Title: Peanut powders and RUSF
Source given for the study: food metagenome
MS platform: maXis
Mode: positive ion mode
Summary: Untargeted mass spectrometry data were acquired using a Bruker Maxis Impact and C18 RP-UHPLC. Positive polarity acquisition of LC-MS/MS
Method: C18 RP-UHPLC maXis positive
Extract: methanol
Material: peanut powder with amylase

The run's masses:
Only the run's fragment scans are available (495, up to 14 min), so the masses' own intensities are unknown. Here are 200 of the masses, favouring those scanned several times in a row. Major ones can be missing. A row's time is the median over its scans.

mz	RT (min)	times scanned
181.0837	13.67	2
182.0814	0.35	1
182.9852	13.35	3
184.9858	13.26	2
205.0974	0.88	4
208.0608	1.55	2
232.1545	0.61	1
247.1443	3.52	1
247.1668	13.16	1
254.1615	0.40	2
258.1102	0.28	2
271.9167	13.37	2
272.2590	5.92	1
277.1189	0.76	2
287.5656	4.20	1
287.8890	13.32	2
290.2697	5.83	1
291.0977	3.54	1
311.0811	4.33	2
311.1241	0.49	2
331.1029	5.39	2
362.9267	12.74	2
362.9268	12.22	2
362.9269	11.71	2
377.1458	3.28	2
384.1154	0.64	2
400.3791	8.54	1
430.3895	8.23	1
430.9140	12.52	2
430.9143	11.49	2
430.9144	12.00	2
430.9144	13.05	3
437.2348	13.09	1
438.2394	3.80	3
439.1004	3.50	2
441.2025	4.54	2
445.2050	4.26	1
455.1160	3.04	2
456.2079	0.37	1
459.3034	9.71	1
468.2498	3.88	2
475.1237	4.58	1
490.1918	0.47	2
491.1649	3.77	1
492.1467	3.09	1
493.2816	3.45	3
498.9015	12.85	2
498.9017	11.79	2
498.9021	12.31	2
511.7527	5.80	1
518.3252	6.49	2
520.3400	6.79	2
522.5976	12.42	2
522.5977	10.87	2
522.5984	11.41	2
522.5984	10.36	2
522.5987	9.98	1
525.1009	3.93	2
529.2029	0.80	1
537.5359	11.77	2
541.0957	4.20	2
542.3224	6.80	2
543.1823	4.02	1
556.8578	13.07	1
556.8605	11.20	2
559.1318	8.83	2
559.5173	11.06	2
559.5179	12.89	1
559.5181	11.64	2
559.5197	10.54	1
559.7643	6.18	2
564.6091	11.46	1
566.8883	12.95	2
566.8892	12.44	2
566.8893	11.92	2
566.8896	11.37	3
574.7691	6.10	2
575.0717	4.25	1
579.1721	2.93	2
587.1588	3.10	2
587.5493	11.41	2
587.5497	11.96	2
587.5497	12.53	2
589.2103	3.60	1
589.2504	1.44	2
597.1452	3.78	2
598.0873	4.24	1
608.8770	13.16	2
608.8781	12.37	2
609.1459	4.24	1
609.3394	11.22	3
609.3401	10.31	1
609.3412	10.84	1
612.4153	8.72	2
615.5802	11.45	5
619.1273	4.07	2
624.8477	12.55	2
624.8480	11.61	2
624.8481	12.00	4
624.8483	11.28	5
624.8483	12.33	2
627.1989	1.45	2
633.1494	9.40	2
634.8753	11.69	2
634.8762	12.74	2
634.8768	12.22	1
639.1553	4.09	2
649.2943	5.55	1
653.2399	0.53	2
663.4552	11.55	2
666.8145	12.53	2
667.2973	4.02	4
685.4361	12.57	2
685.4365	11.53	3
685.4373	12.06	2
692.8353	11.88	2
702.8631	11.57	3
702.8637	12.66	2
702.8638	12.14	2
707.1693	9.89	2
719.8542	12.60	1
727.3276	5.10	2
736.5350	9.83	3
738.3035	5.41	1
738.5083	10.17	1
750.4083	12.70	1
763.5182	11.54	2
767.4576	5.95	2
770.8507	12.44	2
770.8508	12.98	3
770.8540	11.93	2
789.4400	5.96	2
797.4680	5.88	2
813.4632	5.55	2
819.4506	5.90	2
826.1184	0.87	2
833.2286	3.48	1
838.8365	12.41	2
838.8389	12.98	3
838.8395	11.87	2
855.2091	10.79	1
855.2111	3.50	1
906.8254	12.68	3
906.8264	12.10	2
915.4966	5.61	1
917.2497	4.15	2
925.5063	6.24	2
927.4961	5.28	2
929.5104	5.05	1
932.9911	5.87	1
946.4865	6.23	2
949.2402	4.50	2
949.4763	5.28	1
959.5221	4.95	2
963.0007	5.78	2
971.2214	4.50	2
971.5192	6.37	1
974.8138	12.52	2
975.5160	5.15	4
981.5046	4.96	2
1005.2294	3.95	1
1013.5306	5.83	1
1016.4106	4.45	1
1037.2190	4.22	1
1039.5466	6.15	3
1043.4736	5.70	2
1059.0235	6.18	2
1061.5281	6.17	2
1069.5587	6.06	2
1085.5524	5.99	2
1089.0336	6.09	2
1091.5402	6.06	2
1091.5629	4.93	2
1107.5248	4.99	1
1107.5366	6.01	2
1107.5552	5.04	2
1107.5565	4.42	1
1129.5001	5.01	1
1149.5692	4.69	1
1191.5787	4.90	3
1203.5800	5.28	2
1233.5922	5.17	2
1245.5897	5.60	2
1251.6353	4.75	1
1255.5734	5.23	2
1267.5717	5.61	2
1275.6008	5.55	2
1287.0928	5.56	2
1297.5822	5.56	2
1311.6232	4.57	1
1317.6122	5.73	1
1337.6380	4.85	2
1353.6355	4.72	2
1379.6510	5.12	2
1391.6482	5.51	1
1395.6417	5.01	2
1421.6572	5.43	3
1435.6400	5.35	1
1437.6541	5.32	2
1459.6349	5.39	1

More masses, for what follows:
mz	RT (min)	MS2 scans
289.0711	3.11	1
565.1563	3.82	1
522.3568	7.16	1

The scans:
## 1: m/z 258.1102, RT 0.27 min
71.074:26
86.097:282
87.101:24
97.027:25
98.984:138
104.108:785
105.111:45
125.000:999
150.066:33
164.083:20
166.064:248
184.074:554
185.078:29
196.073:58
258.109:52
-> Neutral formula C8H20NO6P ([M+H]+); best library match Glycero-3-phosphocholine, SMILES C[N+](C)(C)CCOP(=O)([O-])OCC(O)CO. Belongs to Lipids and lipid-like molecules / Glycerophospholipids.

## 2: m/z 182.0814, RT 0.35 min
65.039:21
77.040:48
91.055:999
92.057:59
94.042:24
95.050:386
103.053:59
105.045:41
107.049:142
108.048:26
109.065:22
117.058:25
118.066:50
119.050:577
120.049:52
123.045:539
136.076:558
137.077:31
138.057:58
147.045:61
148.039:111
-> C9H11NO3, seen as [M+H]+. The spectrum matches Tyrosine, NC(Cc1ccc(O)cc1)C(=O)O (MSI level 2). Class: Organic acids and derivatives > Carboxylic acids and derivatives.

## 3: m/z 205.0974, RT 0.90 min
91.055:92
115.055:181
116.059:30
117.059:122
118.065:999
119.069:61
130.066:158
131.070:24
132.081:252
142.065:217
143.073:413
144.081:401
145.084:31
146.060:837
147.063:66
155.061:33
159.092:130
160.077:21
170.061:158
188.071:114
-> Neutral formula C11H12N2O2 ([M+H]+); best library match Tryptophan, SMILES NC(Cc1c[nH]c2ccccc12)C(=O)O. Belongs to Organoheterocyclic compounds > Indoles and derivatives.

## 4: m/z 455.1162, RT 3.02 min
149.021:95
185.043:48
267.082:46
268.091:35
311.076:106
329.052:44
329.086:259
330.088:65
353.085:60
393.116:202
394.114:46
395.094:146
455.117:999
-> C18H24O12, seen as [M+Na]+. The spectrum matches Licoagroside B, Cc1occc(=O)c1OC1OC(COC(=O)CC(C)(O)CC(=O)O)C(O)C(O)C1O (MSI level 2). No standard was run, so an isomer is possible. Compound class: Saccharolipids.

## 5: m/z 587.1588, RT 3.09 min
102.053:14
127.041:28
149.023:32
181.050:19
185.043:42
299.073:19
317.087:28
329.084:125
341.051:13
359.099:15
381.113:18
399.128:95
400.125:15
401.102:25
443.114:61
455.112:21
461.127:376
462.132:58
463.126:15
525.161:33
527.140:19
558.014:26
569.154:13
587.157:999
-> Tentatively Cc1occc(=O)c1OC1OC(COC(=O)CC(C)(O)CC(=O)O)C(O)C(O)C1OC1OCC(O)(CO)C1O or a related isomer (C23H32O16, [M+Na]+). Likely class: Saccharolipids.

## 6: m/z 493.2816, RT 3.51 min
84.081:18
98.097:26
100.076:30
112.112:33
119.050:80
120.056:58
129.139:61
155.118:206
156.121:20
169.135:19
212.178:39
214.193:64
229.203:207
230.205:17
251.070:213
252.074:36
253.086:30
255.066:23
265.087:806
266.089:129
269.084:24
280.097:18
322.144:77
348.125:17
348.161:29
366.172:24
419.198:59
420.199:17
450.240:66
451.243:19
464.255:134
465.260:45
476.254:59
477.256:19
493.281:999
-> Tentatively O=C1C2c3cc(ccc3OC2c2ccc(O)cc2)C2CC(O)=NCCCN1CCCCNCCCN2 or a related isomer (C28H36N4O4, [M+H]+). Likely class: 2-arylbenzofuran flavonoids.
Possible structures for C28H36N4O4 [M+H]+ (probability):
- O=C1C2c3cc(ccc3OC2c2ccc(O)cc2)C2CC(O)=NCCCN1CCCCNCCCN2 (0.35)
- O=C1CC2NCCCNCCCCN(CCCN1)C(=O)C=Cc1ccc(O)c(c1)Oc1ccc2cc1 (0.12)
- O=C1CC2NCCCNCCCCN(CCCN1)C(=O)C1c3c(cccc32)OC1c1ccc(O)cc1 (0.11)
- O=C1CC2NCCCCNCCCN(CCCN1)C(=O)C1c3cc2ccc3OC1c1ccc(O)cc1 (0.06)
- something else (0.36)

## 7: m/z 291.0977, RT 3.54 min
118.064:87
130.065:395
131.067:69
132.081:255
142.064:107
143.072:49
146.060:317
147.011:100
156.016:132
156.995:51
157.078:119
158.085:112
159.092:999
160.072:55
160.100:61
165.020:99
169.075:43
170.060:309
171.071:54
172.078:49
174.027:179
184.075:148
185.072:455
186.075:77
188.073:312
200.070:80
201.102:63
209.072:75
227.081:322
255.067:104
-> Tentatively Malonyltryptophan, O=C(O)CC(=O)NC(Cc1c[nH]c2ccccc12)C(=O)O (C14H14N2O5, [M+H]+). Likely class: Carboxylic acids and derivatives.
Possible structures for C14H14N2O5 [M+H]+ (probability):
- Malonyltryptophan, O=C(O)CC(=O)NC(Cc1c[nH]c2ccccc12)C(=O)O (0.64)
- something else (0.36)

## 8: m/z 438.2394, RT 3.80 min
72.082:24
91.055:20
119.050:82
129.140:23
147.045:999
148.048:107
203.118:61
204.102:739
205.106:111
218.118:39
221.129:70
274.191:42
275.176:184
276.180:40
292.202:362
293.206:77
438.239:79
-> C25H31N3O4, seen as [M+H]+. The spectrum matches Dicoumaroyl Spermidine, O=C(C=Cc1ccc(O)cc1)NCCCCNCCCNC(=O)C=Cc1ccc(O)cc1 (MSI level 2). Class: Benzene and substituted derivatives.

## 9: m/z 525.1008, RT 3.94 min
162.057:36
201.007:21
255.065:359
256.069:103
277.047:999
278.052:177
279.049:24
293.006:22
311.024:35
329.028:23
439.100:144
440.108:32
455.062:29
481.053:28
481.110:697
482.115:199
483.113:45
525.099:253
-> [M+Na]+ of C24H22O12; probably Malonyldaidzin, O=C(O)CC(=O)OCC1OC(Oc2ccc3c(=O)c(-c4ccc(O)cc4)coc3c2)C(O)C(O)C1O or a near isomer.
Possible structures for C24H22O12 [M+Na]+ (probability):
- Malonyldaidzin, O=C(O)CC(=O)OCC1OC(Oc2ccc3c(=O)c(-c4ccc(O)cc4)coc3c2)C(O)C(O)C1O (0.43)
- O=C(O)CC(=O)OCC1OC(Oc2cc(O)c3c(=O)c(-c4ccccc4)coc3c2)C(O)C(O)C1O (0.07)
- something else (0.50)

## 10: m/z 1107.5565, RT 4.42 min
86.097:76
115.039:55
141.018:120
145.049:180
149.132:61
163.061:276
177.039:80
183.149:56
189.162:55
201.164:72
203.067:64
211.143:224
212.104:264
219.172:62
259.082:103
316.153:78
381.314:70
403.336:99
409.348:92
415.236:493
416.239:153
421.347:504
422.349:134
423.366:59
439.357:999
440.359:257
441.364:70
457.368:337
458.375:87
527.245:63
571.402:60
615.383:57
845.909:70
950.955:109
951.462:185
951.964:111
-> Tentatively CC1(C)CC2C3=CCC4C5(C)CCC(OC6OC(C(=O)O)C(O)C(O)C6OC6OC(CO)C(O)C(O)C6O)C(C)(CO)C5CCC4(C)C3(C)CCC2(C)C(OC2OCC(O)C(O)C2OC2OC(CO)C(O)C(O)C2O)C1O or a related isomer (C53H86O24, [M+H]+).

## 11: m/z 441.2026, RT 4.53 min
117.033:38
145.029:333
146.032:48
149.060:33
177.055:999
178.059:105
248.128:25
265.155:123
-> Diferuloyl putrescine, C24H28N2O6, [M+H]+, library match (level 2). SMILES c1(C=CC(=O)NCCCCNC(=O)C=Cc2ccc(O)c(OC)c2)ccc(O)c(OC)c1. Belongs to Benzenoids / Phenols.

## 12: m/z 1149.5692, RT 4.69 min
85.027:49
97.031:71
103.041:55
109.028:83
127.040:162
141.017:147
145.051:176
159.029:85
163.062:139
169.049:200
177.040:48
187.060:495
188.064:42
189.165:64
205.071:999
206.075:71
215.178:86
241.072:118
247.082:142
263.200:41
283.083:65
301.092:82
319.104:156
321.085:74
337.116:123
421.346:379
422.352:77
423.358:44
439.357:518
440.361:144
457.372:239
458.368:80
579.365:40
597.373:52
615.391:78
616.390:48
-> Tentatively CC(=O)OC1C(OC2OC(C)C(O)C(O)C2O)C(C)(C)CC2C3=CCC4C5(C)CCC(OC6OC(C(=O)O)C(O)C(OC7OC(CO)C(O)C7O)C6OC6OC(CO)C(O)C(O)C6O)C(C)(C)C5CCC4(C)C3(C)CC(O)C21CO or a related isomer (C55H88O25, [M+H]+).

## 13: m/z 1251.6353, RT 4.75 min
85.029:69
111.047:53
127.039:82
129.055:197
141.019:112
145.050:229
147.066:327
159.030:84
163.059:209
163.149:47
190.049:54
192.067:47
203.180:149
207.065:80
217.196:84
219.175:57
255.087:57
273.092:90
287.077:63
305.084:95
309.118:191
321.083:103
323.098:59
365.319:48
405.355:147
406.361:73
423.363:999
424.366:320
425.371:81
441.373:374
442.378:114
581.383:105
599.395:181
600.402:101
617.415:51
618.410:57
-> Tentatively CC1OC(OC2C(OC3C(OC4C(O)C(C(=O)O)OC(OC5CCC6(C)C(CCC7(C)C6CC=C6C8CC(C)(C)CCC8(CO)C(O)CC67C)C5(C)C)C4OC4OC(CO)C(O)C(O)C4O)OC(CO)C(O)C3O)OC(C)C(O)C2O)C(O)C(O)C1O or a related isomer (C60H98O27, [M+H]+).

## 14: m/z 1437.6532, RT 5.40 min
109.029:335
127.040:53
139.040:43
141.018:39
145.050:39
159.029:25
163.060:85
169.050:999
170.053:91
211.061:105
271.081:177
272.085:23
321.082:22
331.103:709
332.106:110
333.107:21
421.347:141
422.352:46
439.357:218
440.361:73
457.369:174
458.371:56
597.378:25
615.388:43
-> [M+H]+ of soyasaponin Ab (C67H104O33); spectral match. CC(=O)OCC1OC(OC2C(O)COC(OC3C(O)C(C)(C)CC4C5=CCC6C7(C)CCC(OC8OC(C(=O)O)C(O)C(O)C8OC8OC(CO)C(O)C(O)C8OC8OC(CO)C(O)C(O)C8O)C(C)(CO)C7CCC6(C)C5(C)CCC43C)C2O)C(OC(C)=O)C(OC(C)=O)C1OC(C)=O Regioisomers cannot be ruled out by MS2. Class: Prenol lipids.

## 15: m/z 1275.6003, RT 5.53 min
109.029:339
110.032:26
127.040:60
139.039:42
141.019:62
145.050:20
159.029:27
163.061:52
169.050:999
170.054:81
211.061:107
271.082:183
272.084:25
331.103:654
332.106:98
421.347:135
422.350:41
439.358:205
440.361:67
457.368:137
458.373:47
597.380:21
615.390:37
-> [M+H]+ of C61H94O28; probably Soyasaponin Af, CC(=O)OCC1OC(OC2C(O)COC(OC3C(O)C(C)(C)CC4C5=CCC6C7(C)CCC(OC8OC(C(=O)O)C(O)C(O)C8OC8OC(CO)C(O)C(O)C8O)C(C)(CO)C7CCC6(C)C5(C)CCC43C)C2O)C(OC(C)=O)C(OC(C)=O)C1OC(C)=O or a near isomer. Likely class: Organooxygen compounds.

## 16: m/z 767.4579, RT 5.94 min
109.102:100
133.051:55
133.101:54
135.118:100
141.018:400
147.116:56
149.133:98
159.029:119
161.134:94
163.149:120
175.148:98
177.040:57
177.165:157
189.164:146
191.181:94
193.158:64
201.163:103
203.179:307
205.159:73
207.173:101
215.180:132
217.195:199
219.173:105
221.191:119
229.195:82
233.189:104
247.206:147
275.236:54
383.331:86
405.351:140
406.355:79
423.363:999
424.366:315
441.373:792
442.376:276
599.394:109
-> [M+H]+ of C41H66O13; probably Soyasaponin IV, CC1(C)CC(O)C2(C)CCC3(C)C(=CCC4C5(C)CCC(OC6OC(C(=O)O)C(O)C(O)C6OC6OCC(O)C(O)C6O)C(C)(CO)C5CCC43C)C2C1 or a near isomer.
Possible structures for C41H66O13 [M+H]+ (probability):
- Soyasaponin IV, CC1(C)CC(O)C2(C)CCC3(C)C(=CCC4C5(C)CCC(OC6OC(C(=O)O)C(O)C(O)C6OC6OCC(O)C(O)C6O)C(C)(CO)C5CCC43C)C2C1 (0.31)
- CC1(C)CC(O)C2(C)CCC3(C)C(=CCC4C5(C)CCC(OC6OC(C(=O)O)C(O)C(O)C6OC6OC(CO)C(O)C6O)C(C)(CO)C5CCC43C)C2C1 (0.05)
- something else (0.64)

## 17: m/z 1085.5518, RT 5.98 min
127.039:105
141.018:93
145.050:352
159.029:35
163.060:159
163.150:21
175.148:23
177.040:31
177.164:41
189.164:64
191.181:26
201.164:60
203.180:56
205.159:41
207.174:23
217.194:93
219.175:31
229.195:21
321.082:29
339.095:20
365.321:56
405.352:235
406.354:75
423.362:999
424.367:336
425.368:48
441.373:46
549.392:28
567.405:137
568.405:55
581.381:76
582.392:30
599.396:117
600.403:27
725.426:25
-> [M+H]+ of C54H84O22; probably CC1=C(O)C(=O)CC(OC2CC(C)(C)CC3C4=CCC5C6(C)CCC(OC7OC(C(=O)O)C(O)C(O)C7OC7OC(CO)C(O)C(O)C7OC7OC(CO)C(O)C(O)C7O)C(C)(CO)C6CCC5(C)C4(C)CCC23C)O1 or a near isomer. Likely class: Prenol lipids.

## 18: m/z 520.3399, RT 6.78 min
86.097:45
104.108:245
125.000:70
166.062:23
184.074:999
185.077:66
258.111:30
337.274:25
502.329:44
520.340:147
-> lysophosphatidylcholine; LPC 18:2; C26H50NO7P; [M+H]+.

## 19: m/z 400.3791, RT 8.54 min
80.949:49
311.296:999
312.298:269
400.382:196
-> Tentatively 2-hydroxyethyl-dimethyl-(2-octadecanoyloxyethyl)azanium, CCCCCCCCCCCCCCCCCC(=O)OCC[N+](C)(C)CCO or a related isomer (C24H50NO3, [M]+).
Possible structures for C24H50NO3 [M]+ (probability):
- 2-hydroxyethyl-dimethyl-(2-octadecanoyloxyethyl)azanium, CCCCCCCCCCCCCCCCCC(=O)OCC[N+](C)(C)CCO (0.42)
- something else (0.58)

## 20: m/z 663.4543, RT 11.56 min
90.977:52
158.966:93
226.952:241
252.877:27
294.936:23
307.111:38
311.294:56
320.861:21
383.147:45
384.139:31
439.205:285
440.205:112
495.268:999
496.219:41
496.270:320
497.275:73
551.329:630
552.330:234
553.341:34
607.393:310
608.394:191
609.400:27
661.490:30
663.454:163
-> [M+H]+, C42H63O4P, CC(C)(C)c1ccc(OP(=O)(Oc2ccc(C(C)(C)C)cc2C(C)(C)C)Oc2ccc(C(C)(C)C)cc2C(C)(C)C)c(C(C)(C)C)c1, Tris(2,4-di-tert-butylphenyl)phosphate [level 2]. Class: Organic acids and derivatives / Organic phosphoric acids and derivatives.

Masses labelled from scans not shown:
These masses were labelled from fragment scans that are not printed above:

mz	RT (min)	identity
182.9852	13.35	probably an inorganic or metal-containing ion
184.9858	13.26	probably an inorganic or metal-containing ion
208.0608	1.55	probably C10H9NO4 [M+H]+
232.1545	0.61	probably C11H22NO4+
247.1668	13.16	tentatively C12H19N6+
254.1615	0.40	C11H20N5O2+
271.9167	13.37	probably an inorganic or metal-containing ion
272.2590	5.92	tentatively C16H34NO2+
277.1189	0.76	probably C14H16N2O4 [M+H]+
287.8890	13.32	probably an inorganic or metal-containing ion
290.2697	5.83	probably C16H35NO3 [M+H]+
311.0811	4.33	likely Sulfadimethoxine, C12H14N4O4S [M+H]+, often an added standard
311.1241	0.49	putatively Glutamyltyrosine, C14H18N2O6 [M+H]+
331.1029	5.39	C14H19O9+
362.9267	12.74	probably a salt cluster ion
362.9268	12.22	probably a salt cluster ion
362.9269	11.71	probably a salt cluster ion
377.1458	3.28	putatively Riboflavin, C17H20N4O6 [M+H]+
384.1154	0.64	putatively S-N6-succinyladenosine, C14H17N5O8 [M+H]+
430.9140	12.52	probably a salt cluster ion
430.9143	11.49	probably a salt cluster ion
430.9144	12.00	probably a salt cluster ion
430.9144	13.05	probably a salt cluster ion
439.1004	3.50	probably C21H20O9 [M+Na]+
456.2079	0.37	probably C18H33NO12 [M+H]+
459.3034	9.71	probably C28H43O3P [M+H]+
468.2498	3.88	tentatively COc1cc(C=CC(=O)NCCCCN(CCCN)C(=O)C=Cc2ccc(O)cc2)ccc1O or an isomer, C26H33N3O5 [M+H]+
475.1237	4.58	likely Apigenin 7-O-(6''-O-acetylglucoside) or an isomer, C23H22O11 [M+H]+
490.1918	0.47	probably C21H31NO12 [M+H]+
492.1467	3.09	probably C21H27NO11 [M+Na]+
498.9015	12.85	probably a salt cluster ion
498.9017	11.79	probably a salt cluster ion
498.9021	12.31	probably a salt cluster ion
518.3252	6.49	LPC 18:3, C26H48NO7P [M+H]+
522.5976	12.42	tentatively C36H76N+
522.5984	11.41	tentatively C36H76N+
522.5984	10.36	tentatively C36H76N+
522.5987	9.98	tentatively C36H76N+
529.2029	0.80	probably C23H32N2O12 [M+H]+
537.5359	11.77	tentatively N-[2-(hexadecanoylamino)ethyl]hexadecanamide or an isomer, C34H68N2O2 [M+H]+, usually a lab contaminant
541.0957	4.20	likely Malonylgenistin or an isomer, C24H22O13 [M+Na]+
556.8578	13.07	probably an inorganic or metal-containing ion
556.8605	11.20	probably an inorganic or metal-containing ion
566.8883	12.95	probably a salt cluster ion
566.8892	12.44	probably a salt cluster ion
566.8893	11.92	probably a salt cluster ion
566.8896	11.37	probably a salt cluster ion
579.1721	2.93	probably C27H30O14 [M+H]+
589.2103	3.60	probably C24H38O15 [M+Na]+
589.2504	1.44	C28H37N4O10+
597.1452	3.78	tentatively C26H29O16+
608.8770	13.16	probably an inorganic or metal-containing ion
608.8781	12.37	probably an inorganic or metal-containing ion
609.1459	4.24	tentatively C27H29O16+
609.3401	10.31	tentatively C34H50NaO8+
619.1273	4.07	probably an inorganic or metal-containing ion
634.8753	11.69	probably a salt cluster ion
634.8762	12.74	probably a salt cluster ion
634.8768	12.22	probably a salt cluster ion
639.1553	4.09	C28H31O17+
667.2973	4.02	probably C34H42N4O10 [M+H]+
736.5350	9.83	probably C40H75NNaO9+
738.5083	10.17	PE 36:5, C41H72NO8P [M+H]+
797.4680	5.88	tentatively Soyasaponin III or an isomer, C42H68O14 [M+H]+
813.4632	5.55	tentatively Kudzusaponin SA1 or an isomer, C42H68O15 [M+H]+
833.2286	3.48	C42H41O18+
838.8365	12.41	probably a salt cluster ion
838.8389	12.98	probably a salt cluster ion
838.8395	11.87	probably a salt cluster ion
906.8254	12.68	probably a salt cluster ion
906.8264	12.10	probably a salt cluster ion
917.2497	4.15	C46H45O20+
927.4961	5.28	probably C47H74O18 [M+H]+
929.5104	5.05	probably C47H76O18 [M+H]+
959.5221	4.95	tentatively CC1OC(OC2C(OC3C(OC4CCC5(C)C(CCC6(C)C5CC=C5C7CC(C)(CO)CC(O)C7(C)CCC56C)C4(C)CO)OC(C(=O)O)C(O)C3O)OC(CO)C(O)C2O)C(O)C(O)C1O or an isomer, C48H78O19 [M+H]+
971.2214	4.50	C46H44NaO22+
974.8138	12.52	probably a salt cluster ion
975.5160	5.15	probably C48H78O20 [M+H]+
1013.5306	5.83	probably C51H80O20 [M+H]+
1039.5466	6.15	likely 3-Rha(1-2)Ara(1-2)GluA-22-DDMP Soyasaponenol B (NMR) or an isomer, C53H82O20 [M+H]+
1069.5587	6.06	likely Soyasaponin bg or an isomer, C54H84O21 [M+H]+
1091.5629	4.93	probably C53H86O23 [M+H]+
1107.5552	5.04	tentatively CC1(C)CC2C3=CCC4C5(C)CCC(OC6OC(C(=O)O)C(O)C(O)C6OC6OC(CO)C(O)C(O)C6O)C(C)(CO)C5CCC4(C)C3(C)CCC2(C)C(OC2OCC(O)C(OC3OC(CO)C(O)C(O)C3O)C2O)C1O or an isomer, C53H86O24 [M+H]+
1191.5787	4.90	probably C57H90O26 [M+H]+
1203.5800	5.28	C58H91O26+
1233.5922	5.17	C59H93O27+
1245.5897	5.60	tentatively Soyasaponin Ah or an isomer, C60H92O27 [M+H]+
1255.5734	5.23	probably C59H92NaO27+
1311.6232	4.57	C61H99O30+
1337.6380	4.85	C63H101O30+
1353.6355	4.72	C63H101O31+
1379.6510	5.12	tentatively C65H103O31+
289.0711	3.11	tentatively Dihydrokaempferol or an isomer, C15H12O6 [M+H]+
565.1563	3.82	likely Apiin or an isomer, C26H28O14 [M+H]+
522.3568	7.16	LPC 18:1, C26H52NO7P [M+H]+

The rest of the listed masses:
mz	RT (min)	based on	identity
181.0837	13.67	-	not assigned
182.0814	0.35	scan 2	putatively Tyrosine, C9H11NO3 [M+H]+
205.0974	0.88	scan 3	putatively Tryptophan, C11H12N2O2 [M+H]+
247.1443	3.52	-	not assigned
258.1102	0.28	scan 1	putatively Glycero-3-phosphocholine, C8H20NO6P [M+H]+
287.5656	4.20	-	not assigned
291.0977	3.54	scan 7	tentatively Malonyltryptophan, C14H14N2O5 [M+H]+
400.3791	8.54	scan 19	tentatively 2-hydroxyethyl-dimethyl-(2-octadecanoyloxyethyl)azanium or an isomer, C24H50NO3 [M]+, usually a lab contaminant
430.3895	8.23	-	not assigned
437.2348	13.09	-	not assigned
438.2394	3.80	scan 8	putatively Dicoumaroyl Spermidine, C25H31N3O4 [M+H]+
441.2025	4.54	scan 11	putatively Diferuloyl putrescine, C24H28N2O6 [M+H]+
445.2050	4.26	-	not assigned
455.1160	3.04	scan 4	putatively Licoagroside B or an isomer, C18H24O12 [M+Na]+
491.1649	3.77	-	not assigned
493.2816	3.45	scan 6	tentatively O=C1C2c3cc(ccc3OC2c2ccc(O)cc2)C2CC(O)=NCCCN1CCCCNCCCN2 or an isomer, C28H36N4O4 [M+H]+
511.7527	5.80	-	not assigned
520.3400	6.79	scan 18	LPC 18:2, C26H50NO7P [M+H]+
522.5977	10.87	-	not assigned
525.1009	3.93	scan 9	likely Malonyldaidzin or an isomer, C24H22O12 [M+Na]+
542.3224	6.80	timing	probably [M+Na]+ of the molecule that gives 520.3400 (LPC 18:2)
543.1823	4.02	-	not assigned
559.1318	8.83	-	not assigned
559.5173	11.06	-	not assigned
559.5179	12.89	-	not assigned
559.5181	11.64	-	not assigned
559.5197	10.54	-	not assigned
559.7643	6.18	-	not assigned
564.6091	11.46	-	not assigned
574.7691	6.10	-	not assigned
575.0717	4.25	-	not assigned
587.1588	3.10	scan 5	tentatively Cc1occc(=O)c1OC1OC(COC(=O)CC(C)(O)CC(=O)O)C(O)C(O)C1OC1OCC(O)(CO)C1O or an isomer, C23H32O16 [M+Na]+
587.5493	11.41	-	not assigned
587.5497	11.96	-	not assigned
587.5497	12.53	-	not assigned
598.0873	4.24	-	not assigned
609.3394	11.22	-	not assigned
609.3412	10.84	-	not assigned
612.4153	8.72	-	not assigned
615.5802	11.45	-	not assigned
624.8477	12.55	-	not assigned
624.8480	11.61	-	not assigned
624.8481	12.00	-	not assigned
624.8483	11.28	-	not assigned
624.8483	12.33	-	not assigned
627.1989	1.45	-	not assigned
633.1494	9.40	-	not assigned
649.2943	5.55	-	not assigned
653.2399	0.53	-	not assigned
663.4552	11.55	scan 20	putatively Tris(2,4-di-tert-butylphenyl)phosphate, C42H63O4P [M+H]+, usually a lab contaminant
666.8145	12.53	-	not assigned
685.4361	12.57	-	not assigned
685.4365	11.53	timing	probably [M+Na]+ of the molecule that gives 663.4552 (putatively Tris(2,4-di-tert-butylphenyl)phosphate), usually a lab contaminant
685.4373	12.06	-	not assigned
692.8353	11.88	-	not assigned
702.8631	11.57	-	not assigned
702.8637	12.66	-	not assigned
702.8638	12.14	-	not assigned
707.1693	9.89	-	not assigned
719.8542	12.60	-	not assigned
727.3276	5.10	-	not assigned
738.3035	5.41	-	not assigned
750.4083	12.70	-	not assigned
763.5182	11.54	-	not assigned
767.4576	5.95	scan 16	likely Soyasaponin IV or an isomer, C41H66O13 [M+H]+
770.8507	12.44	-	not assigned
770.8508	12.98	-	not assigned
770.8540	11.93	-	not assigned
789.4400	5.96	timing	probably [M+Na]+ of the molecule that gives 767.4576 (likely Soyasaponin IV or an isomer)
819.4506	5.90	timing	probably [M+Na]+ of the molecule that gives 797.4680 (tentatively Soyasaponin III or an isomer)
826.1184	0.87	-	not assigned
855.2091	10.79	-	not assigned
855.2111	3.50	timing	probably [2M+Na]+ of the molecule that gives 439.1004 (C21H20O9)
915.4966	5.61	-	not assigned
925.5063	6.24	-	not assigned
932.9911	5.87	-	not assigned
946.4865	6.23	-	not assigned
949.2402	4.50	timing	probably [2M+H]+ of the molecule that gives 475.1237 (likely Apigenin 7-O-(6''-O-acetylglucoside) or an isomer)
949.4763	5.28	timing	probably [M+Na]+ of the molecule that gives 927.4961 (C47H74O18)
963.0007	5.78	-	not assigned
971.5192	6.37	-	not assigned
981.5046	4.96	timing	probably [M+Na]+ of the molecule that gives 959.5221 (C48H78O19)
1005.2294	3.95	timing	probably [2M+H]+ of the molecule that gives 525.1009 (likely Malonyldaidzin or an isomer)
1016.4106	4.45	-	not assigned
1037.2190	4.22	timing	probably [2M+H]+ of the molecule that gives 541.0957 (likely Malonylgenistin or an isomer)
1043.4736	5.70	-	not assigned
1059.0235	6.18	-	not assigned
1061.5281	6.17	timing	probably [M+Na]+ of the molecule that gives 1039.5466 (C53H82O20)
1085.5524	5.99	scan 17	likely CC1=C(O)C(=O)CC(OC2CC(C)(C)CC3C4=CCC5C6(C)CCC(OC7OC(C(=O)O)C(O)C(O)C7OC7OC(CO)C(O)C(O)C7OC7OC(CO)C(O)C(O)C7O)C(C)(CO)C6CCC5(C)C4(C)CCC23C)O1 or an isomer, C54H84O22 [M+H]+
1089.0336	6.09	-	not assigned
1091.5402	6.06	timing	probably [M+Na]+ of the molecule that gives 1069.5587 (likely Soyasaponin bg or an isomer)
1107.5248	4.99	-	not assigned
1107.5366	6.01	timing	probably [M+Na]+ of the molecule that gives 1085.5524 (C54H84O22)
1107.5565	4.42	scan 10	tentatively CC1(C)CC2C3=CCC4C5(C)CCC(OC6OC(C(=O)O)C(O)C(O)C6OC6OC(CO)C(O)C(O)C6O)C(C)(CO)C5CCC4(C)C3(C)CCC2(C)C(OC2OCC(O)C(O)C2OC2OC(CO)C(O)C(O)C2O)C1O or an isomer, C53H86O24 [M+H]+
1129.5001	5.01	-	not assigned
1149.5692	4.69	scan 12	tentatively CC(=O)OC1C(OC2OC(C)C(O)C(O)C2O)C(C)(C)CC2C3=CCC4C5(C)CCC(OC6OC(C(=O)O)C(O)C(OC7OC(CO)C(O)C7O)C6OC6OC(CO)C(O)C(O)C6O)C(C)(C)C5CCC4(C)C3(C)CC(O)C21CO or an isomer, C55H88O25 [M+H]+
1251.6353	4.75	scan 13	tentatively CC1OC(OC2C(OC3C(OC4C(O)C(C(=O)O)OC(OC5CCC6(C)C(CCC7(C)C6CC=C6C8CC(C)(C)CCC8(CO)C(O)CC67C)C5(C)C)C4OC4OC(CO)C(O)C(O)C4O)OC(CO)C(O)C3O)OC(C)C(O)C2O)C(O)C(O)C1O or an isomer, C60H98O27 [M+H]+
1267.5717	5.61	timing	probably [M+Na]+ of the molecule that gives 1245.5897 (tentatively Soyasaponin Ah or an isomer)
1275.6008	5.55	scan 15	likely Soyasaponin Af or an isomer, C61H94O28 [M+H]+
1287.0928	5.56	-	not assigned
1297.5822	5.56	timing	probably [M+Na]+ of the molecule that gives 1275.6008 (likely Soyasaponin Af or an isomer)
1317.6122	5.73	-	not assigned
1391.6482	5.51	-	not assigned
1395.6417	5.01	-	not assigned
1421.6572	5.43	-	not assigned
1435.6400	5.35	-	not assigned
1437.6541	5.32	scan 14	putatively soyasaponin Ab or an isomer, C67H104O33 [M+H]+
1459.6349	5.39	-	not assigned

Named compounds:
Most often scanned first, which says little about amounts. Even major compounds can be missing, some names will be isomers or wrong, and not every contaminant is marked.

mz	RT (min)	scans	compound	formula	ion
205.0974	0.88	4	putatively Tryptophan	C11H12N2O2	[M+H]+
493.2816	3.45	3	tentatively O=C1C2c3cc(ccc3OC2c2ccc(O)cc2)C2CC(O)=NCCCN1CCCCNCCCN2 or an isomer	C28H36N4O4	[M+H]+
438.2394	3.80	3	putatively Dicoumaroyl Spermidine	C25H31N3O4	[M+H]+
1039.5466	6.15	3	likely 3-Rha(1-2)Ara(1-2)GluA-22-DDMP Soyasaponenol B (NMR) or an isomer	C53H82O20	[M+H]+
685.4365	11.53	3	putatively Tris(2,4-di-tert-butylphenyl)phosphate, usually a lab contaminant	C42H63O4P	probably [M+Na]+
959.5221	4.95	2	tentatively CC1OC(OC2C(OC3C(OC4CCC5(C)C(CCC6(C)C5CC=C5C7CC(C)(CO)CC(O)C7(C)CCC56C)C4(C)CO)OC(C(=O)O)C(O)C3O)OC(CO)C(O)C2O)C(O)C(O)C1O or an isomer	C48H78O19	[M+H]+
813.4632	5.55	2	tentatively Kudzusaponin SA1 or an isomer	C42H68O15	[M+H]+
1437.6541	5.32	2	putatively soyasaponin Ab or an isomer	C67H104O33	[M+H]+
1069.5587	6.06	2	likely Soyasaponin bg or an isomer	C54H84O21	[M+H]+
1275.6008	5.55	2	likely Soyasaponin Af or an isomer	C61H94O28	[M+H]+
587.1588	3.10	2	tentatively Cc1occc(=O)c1OC1OC(COC(=O)CC(C)(O)CC(=O)O)C(O)C(O)C1OC1OCC(O)(CO)C1O or an isomer	C23H32O16	[M+Na]+
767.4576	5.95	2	likely Soyasaponin IV or an isomer	C41H66O13	[M+H]+
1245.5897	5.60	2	tentatively Soyasaponin Ah or an isomer	C60H92O27	[M+H]+
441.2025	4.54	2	putatively Diferuloyl putrescine	C24H28N2O6	[M+H]+
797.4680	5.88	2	tentatively Soyasaponin III or an isomer	C42H68O14	[M+H]+
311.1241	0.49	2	putatively Glutamyltyrosine	C14H18N2O6	[M+H]+
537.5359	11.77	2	tentatively N-[2-(hexadecanoylamino)ethyl]hexadecanamide or an isomer, usually a lab contaminant	C34H68N2O2	[M+H]+
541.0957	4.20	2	likely Malonylgenistin or an isomer	C24H22O13	[M+Na]+
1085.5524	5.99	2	likely CC1=C(O)C(=O)CC(OC2CC(C)(C)CC3C4=CCC5C6(C)CCC(OC7OC(C(=O)O)C(O)C(O)C7OC7OC(CO)C(O)C(O)C7OC7OC(CO)C(O)C(O)C7O)C(C)(CO)C6CCC5(C)C4(C)CCC23C)O1 or an isomer	C54H84O22	[M+H]+
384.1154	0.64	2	putatively S-N6-succinyladenosine	C14H17N5O8	[M+H]+
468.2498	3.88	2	tentatively COc1cc(C=CC(=O)NCCCCN(CCCN)C(=O)C=Cc2ccc(O)cc2)ccc1O or an isomer	C26H33N3O5	[M+H]+
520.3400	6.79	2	LPC 18:2	C26H50NO7P	[M+H]+
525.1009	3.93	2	likely Malonyldaidzin or an isomer	C24H22O12	[M+Na]+
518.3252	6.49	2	LPC 18:3	C26H48NO7P	[M+H]+
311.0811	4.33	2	likely Sulfadimethoxine, often an added standard	C12H14N4O4S	[M+H]+
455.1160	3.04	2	putatively Licoagroside B or an isomer	C18H24O12	[M+Na]+
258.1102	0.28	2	putatively Glycero-3-phosphocholine	C8H20NO6P	[M+H]+
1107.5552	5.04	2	tentatively CC1(C)CC2C3=CCC4C5(C)CCC(OC6OC(C(=O)O)C(O)C(O)C6OC6OC(CO)C(O)C(O)C6O)C(C)(CO)C5CCC4(C)C3(C)CCC2(C)C(OC2OCC(O)C(OC3OC(CO)C(O)C(O)C3O)C2O)C1O or an isomer	C53H86O24	[M+H]+
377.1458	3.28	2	putatively Riboflavin	C17H20N4O6	[M+H]+
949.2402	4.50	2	likely Apigenin 7-O-(6''-O-acetylglucoside) or an isomer	C23H22O11	probably [2M+H]+
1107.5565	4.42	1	tentatively CC1(C)CC2C3=CCC4C5(C)CCC(OC6OC(C(=O)O)C(O)C(O)C6OC6OC(CO)C(O)C(O)C6O)C(C)(CO)C5CCC4(C)C3(C)CCC2(C)C(OC2OCC(O)C(O)C2OC2OC(CO)C(O)C(O)C2O)C1O or an isomer	C53H86O24	[M+H]+
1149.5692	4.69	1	tentatively CC(=O)OC1C(OC2OC(C)C(O)C(O)C2O)C(C)(C)CC2C3=CCC4C5(C)CCC(OC6OC(C(=O)O)C(O)C(OC7OC(CO)C(O)C7O)C6OC6OC(CO)C(O)C(O)C6O)C(C)(C)C5CCC4(C)C3(C)CC(O)C21CO or an isomer	C55H88O25	[M+H]+
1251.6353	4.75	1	tentatively CC1OC(OC2C(OC3C(OC4C(O)C(C(=O)O)OC(OC5CCC6(C)C(CCC7(C)C6CC=C6C8CC(C)(C)CCC8(CO)C(O)CC67C)C5(C)C)C4OC4OC(CO)C(O)C(O)C4O)OC(CO)C(O)C3O)OC(C)C(O)C2O)C(O)C(O)C1O or an isomer	C60H98O27	[M+H]+
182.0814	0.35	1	putatively Tyrosine	C9H11NO3	[M+H]+
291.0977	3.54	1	tentatively Malonyltryptophan	C14H14N2O5	[M+H]+
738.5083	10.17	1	PE 36:5	C41H72NO8P	[M+H]+
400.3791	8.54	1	tentatively 2-hydroxyethyl-dimethyl-(2-octadecanoyloxyethyl)azanium or an isomer, usually a lab contaminant	C24H50NO3	[M]+
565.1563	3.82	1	likely Apiin or an isomer	C26H28O14	[M+H]+
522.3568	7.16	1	LPC 18:1	C26H52NO7P	[M+H]+
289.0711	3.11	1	tentatively Dihydrokaempferol or an isomer	C15H12O6	[M+H]+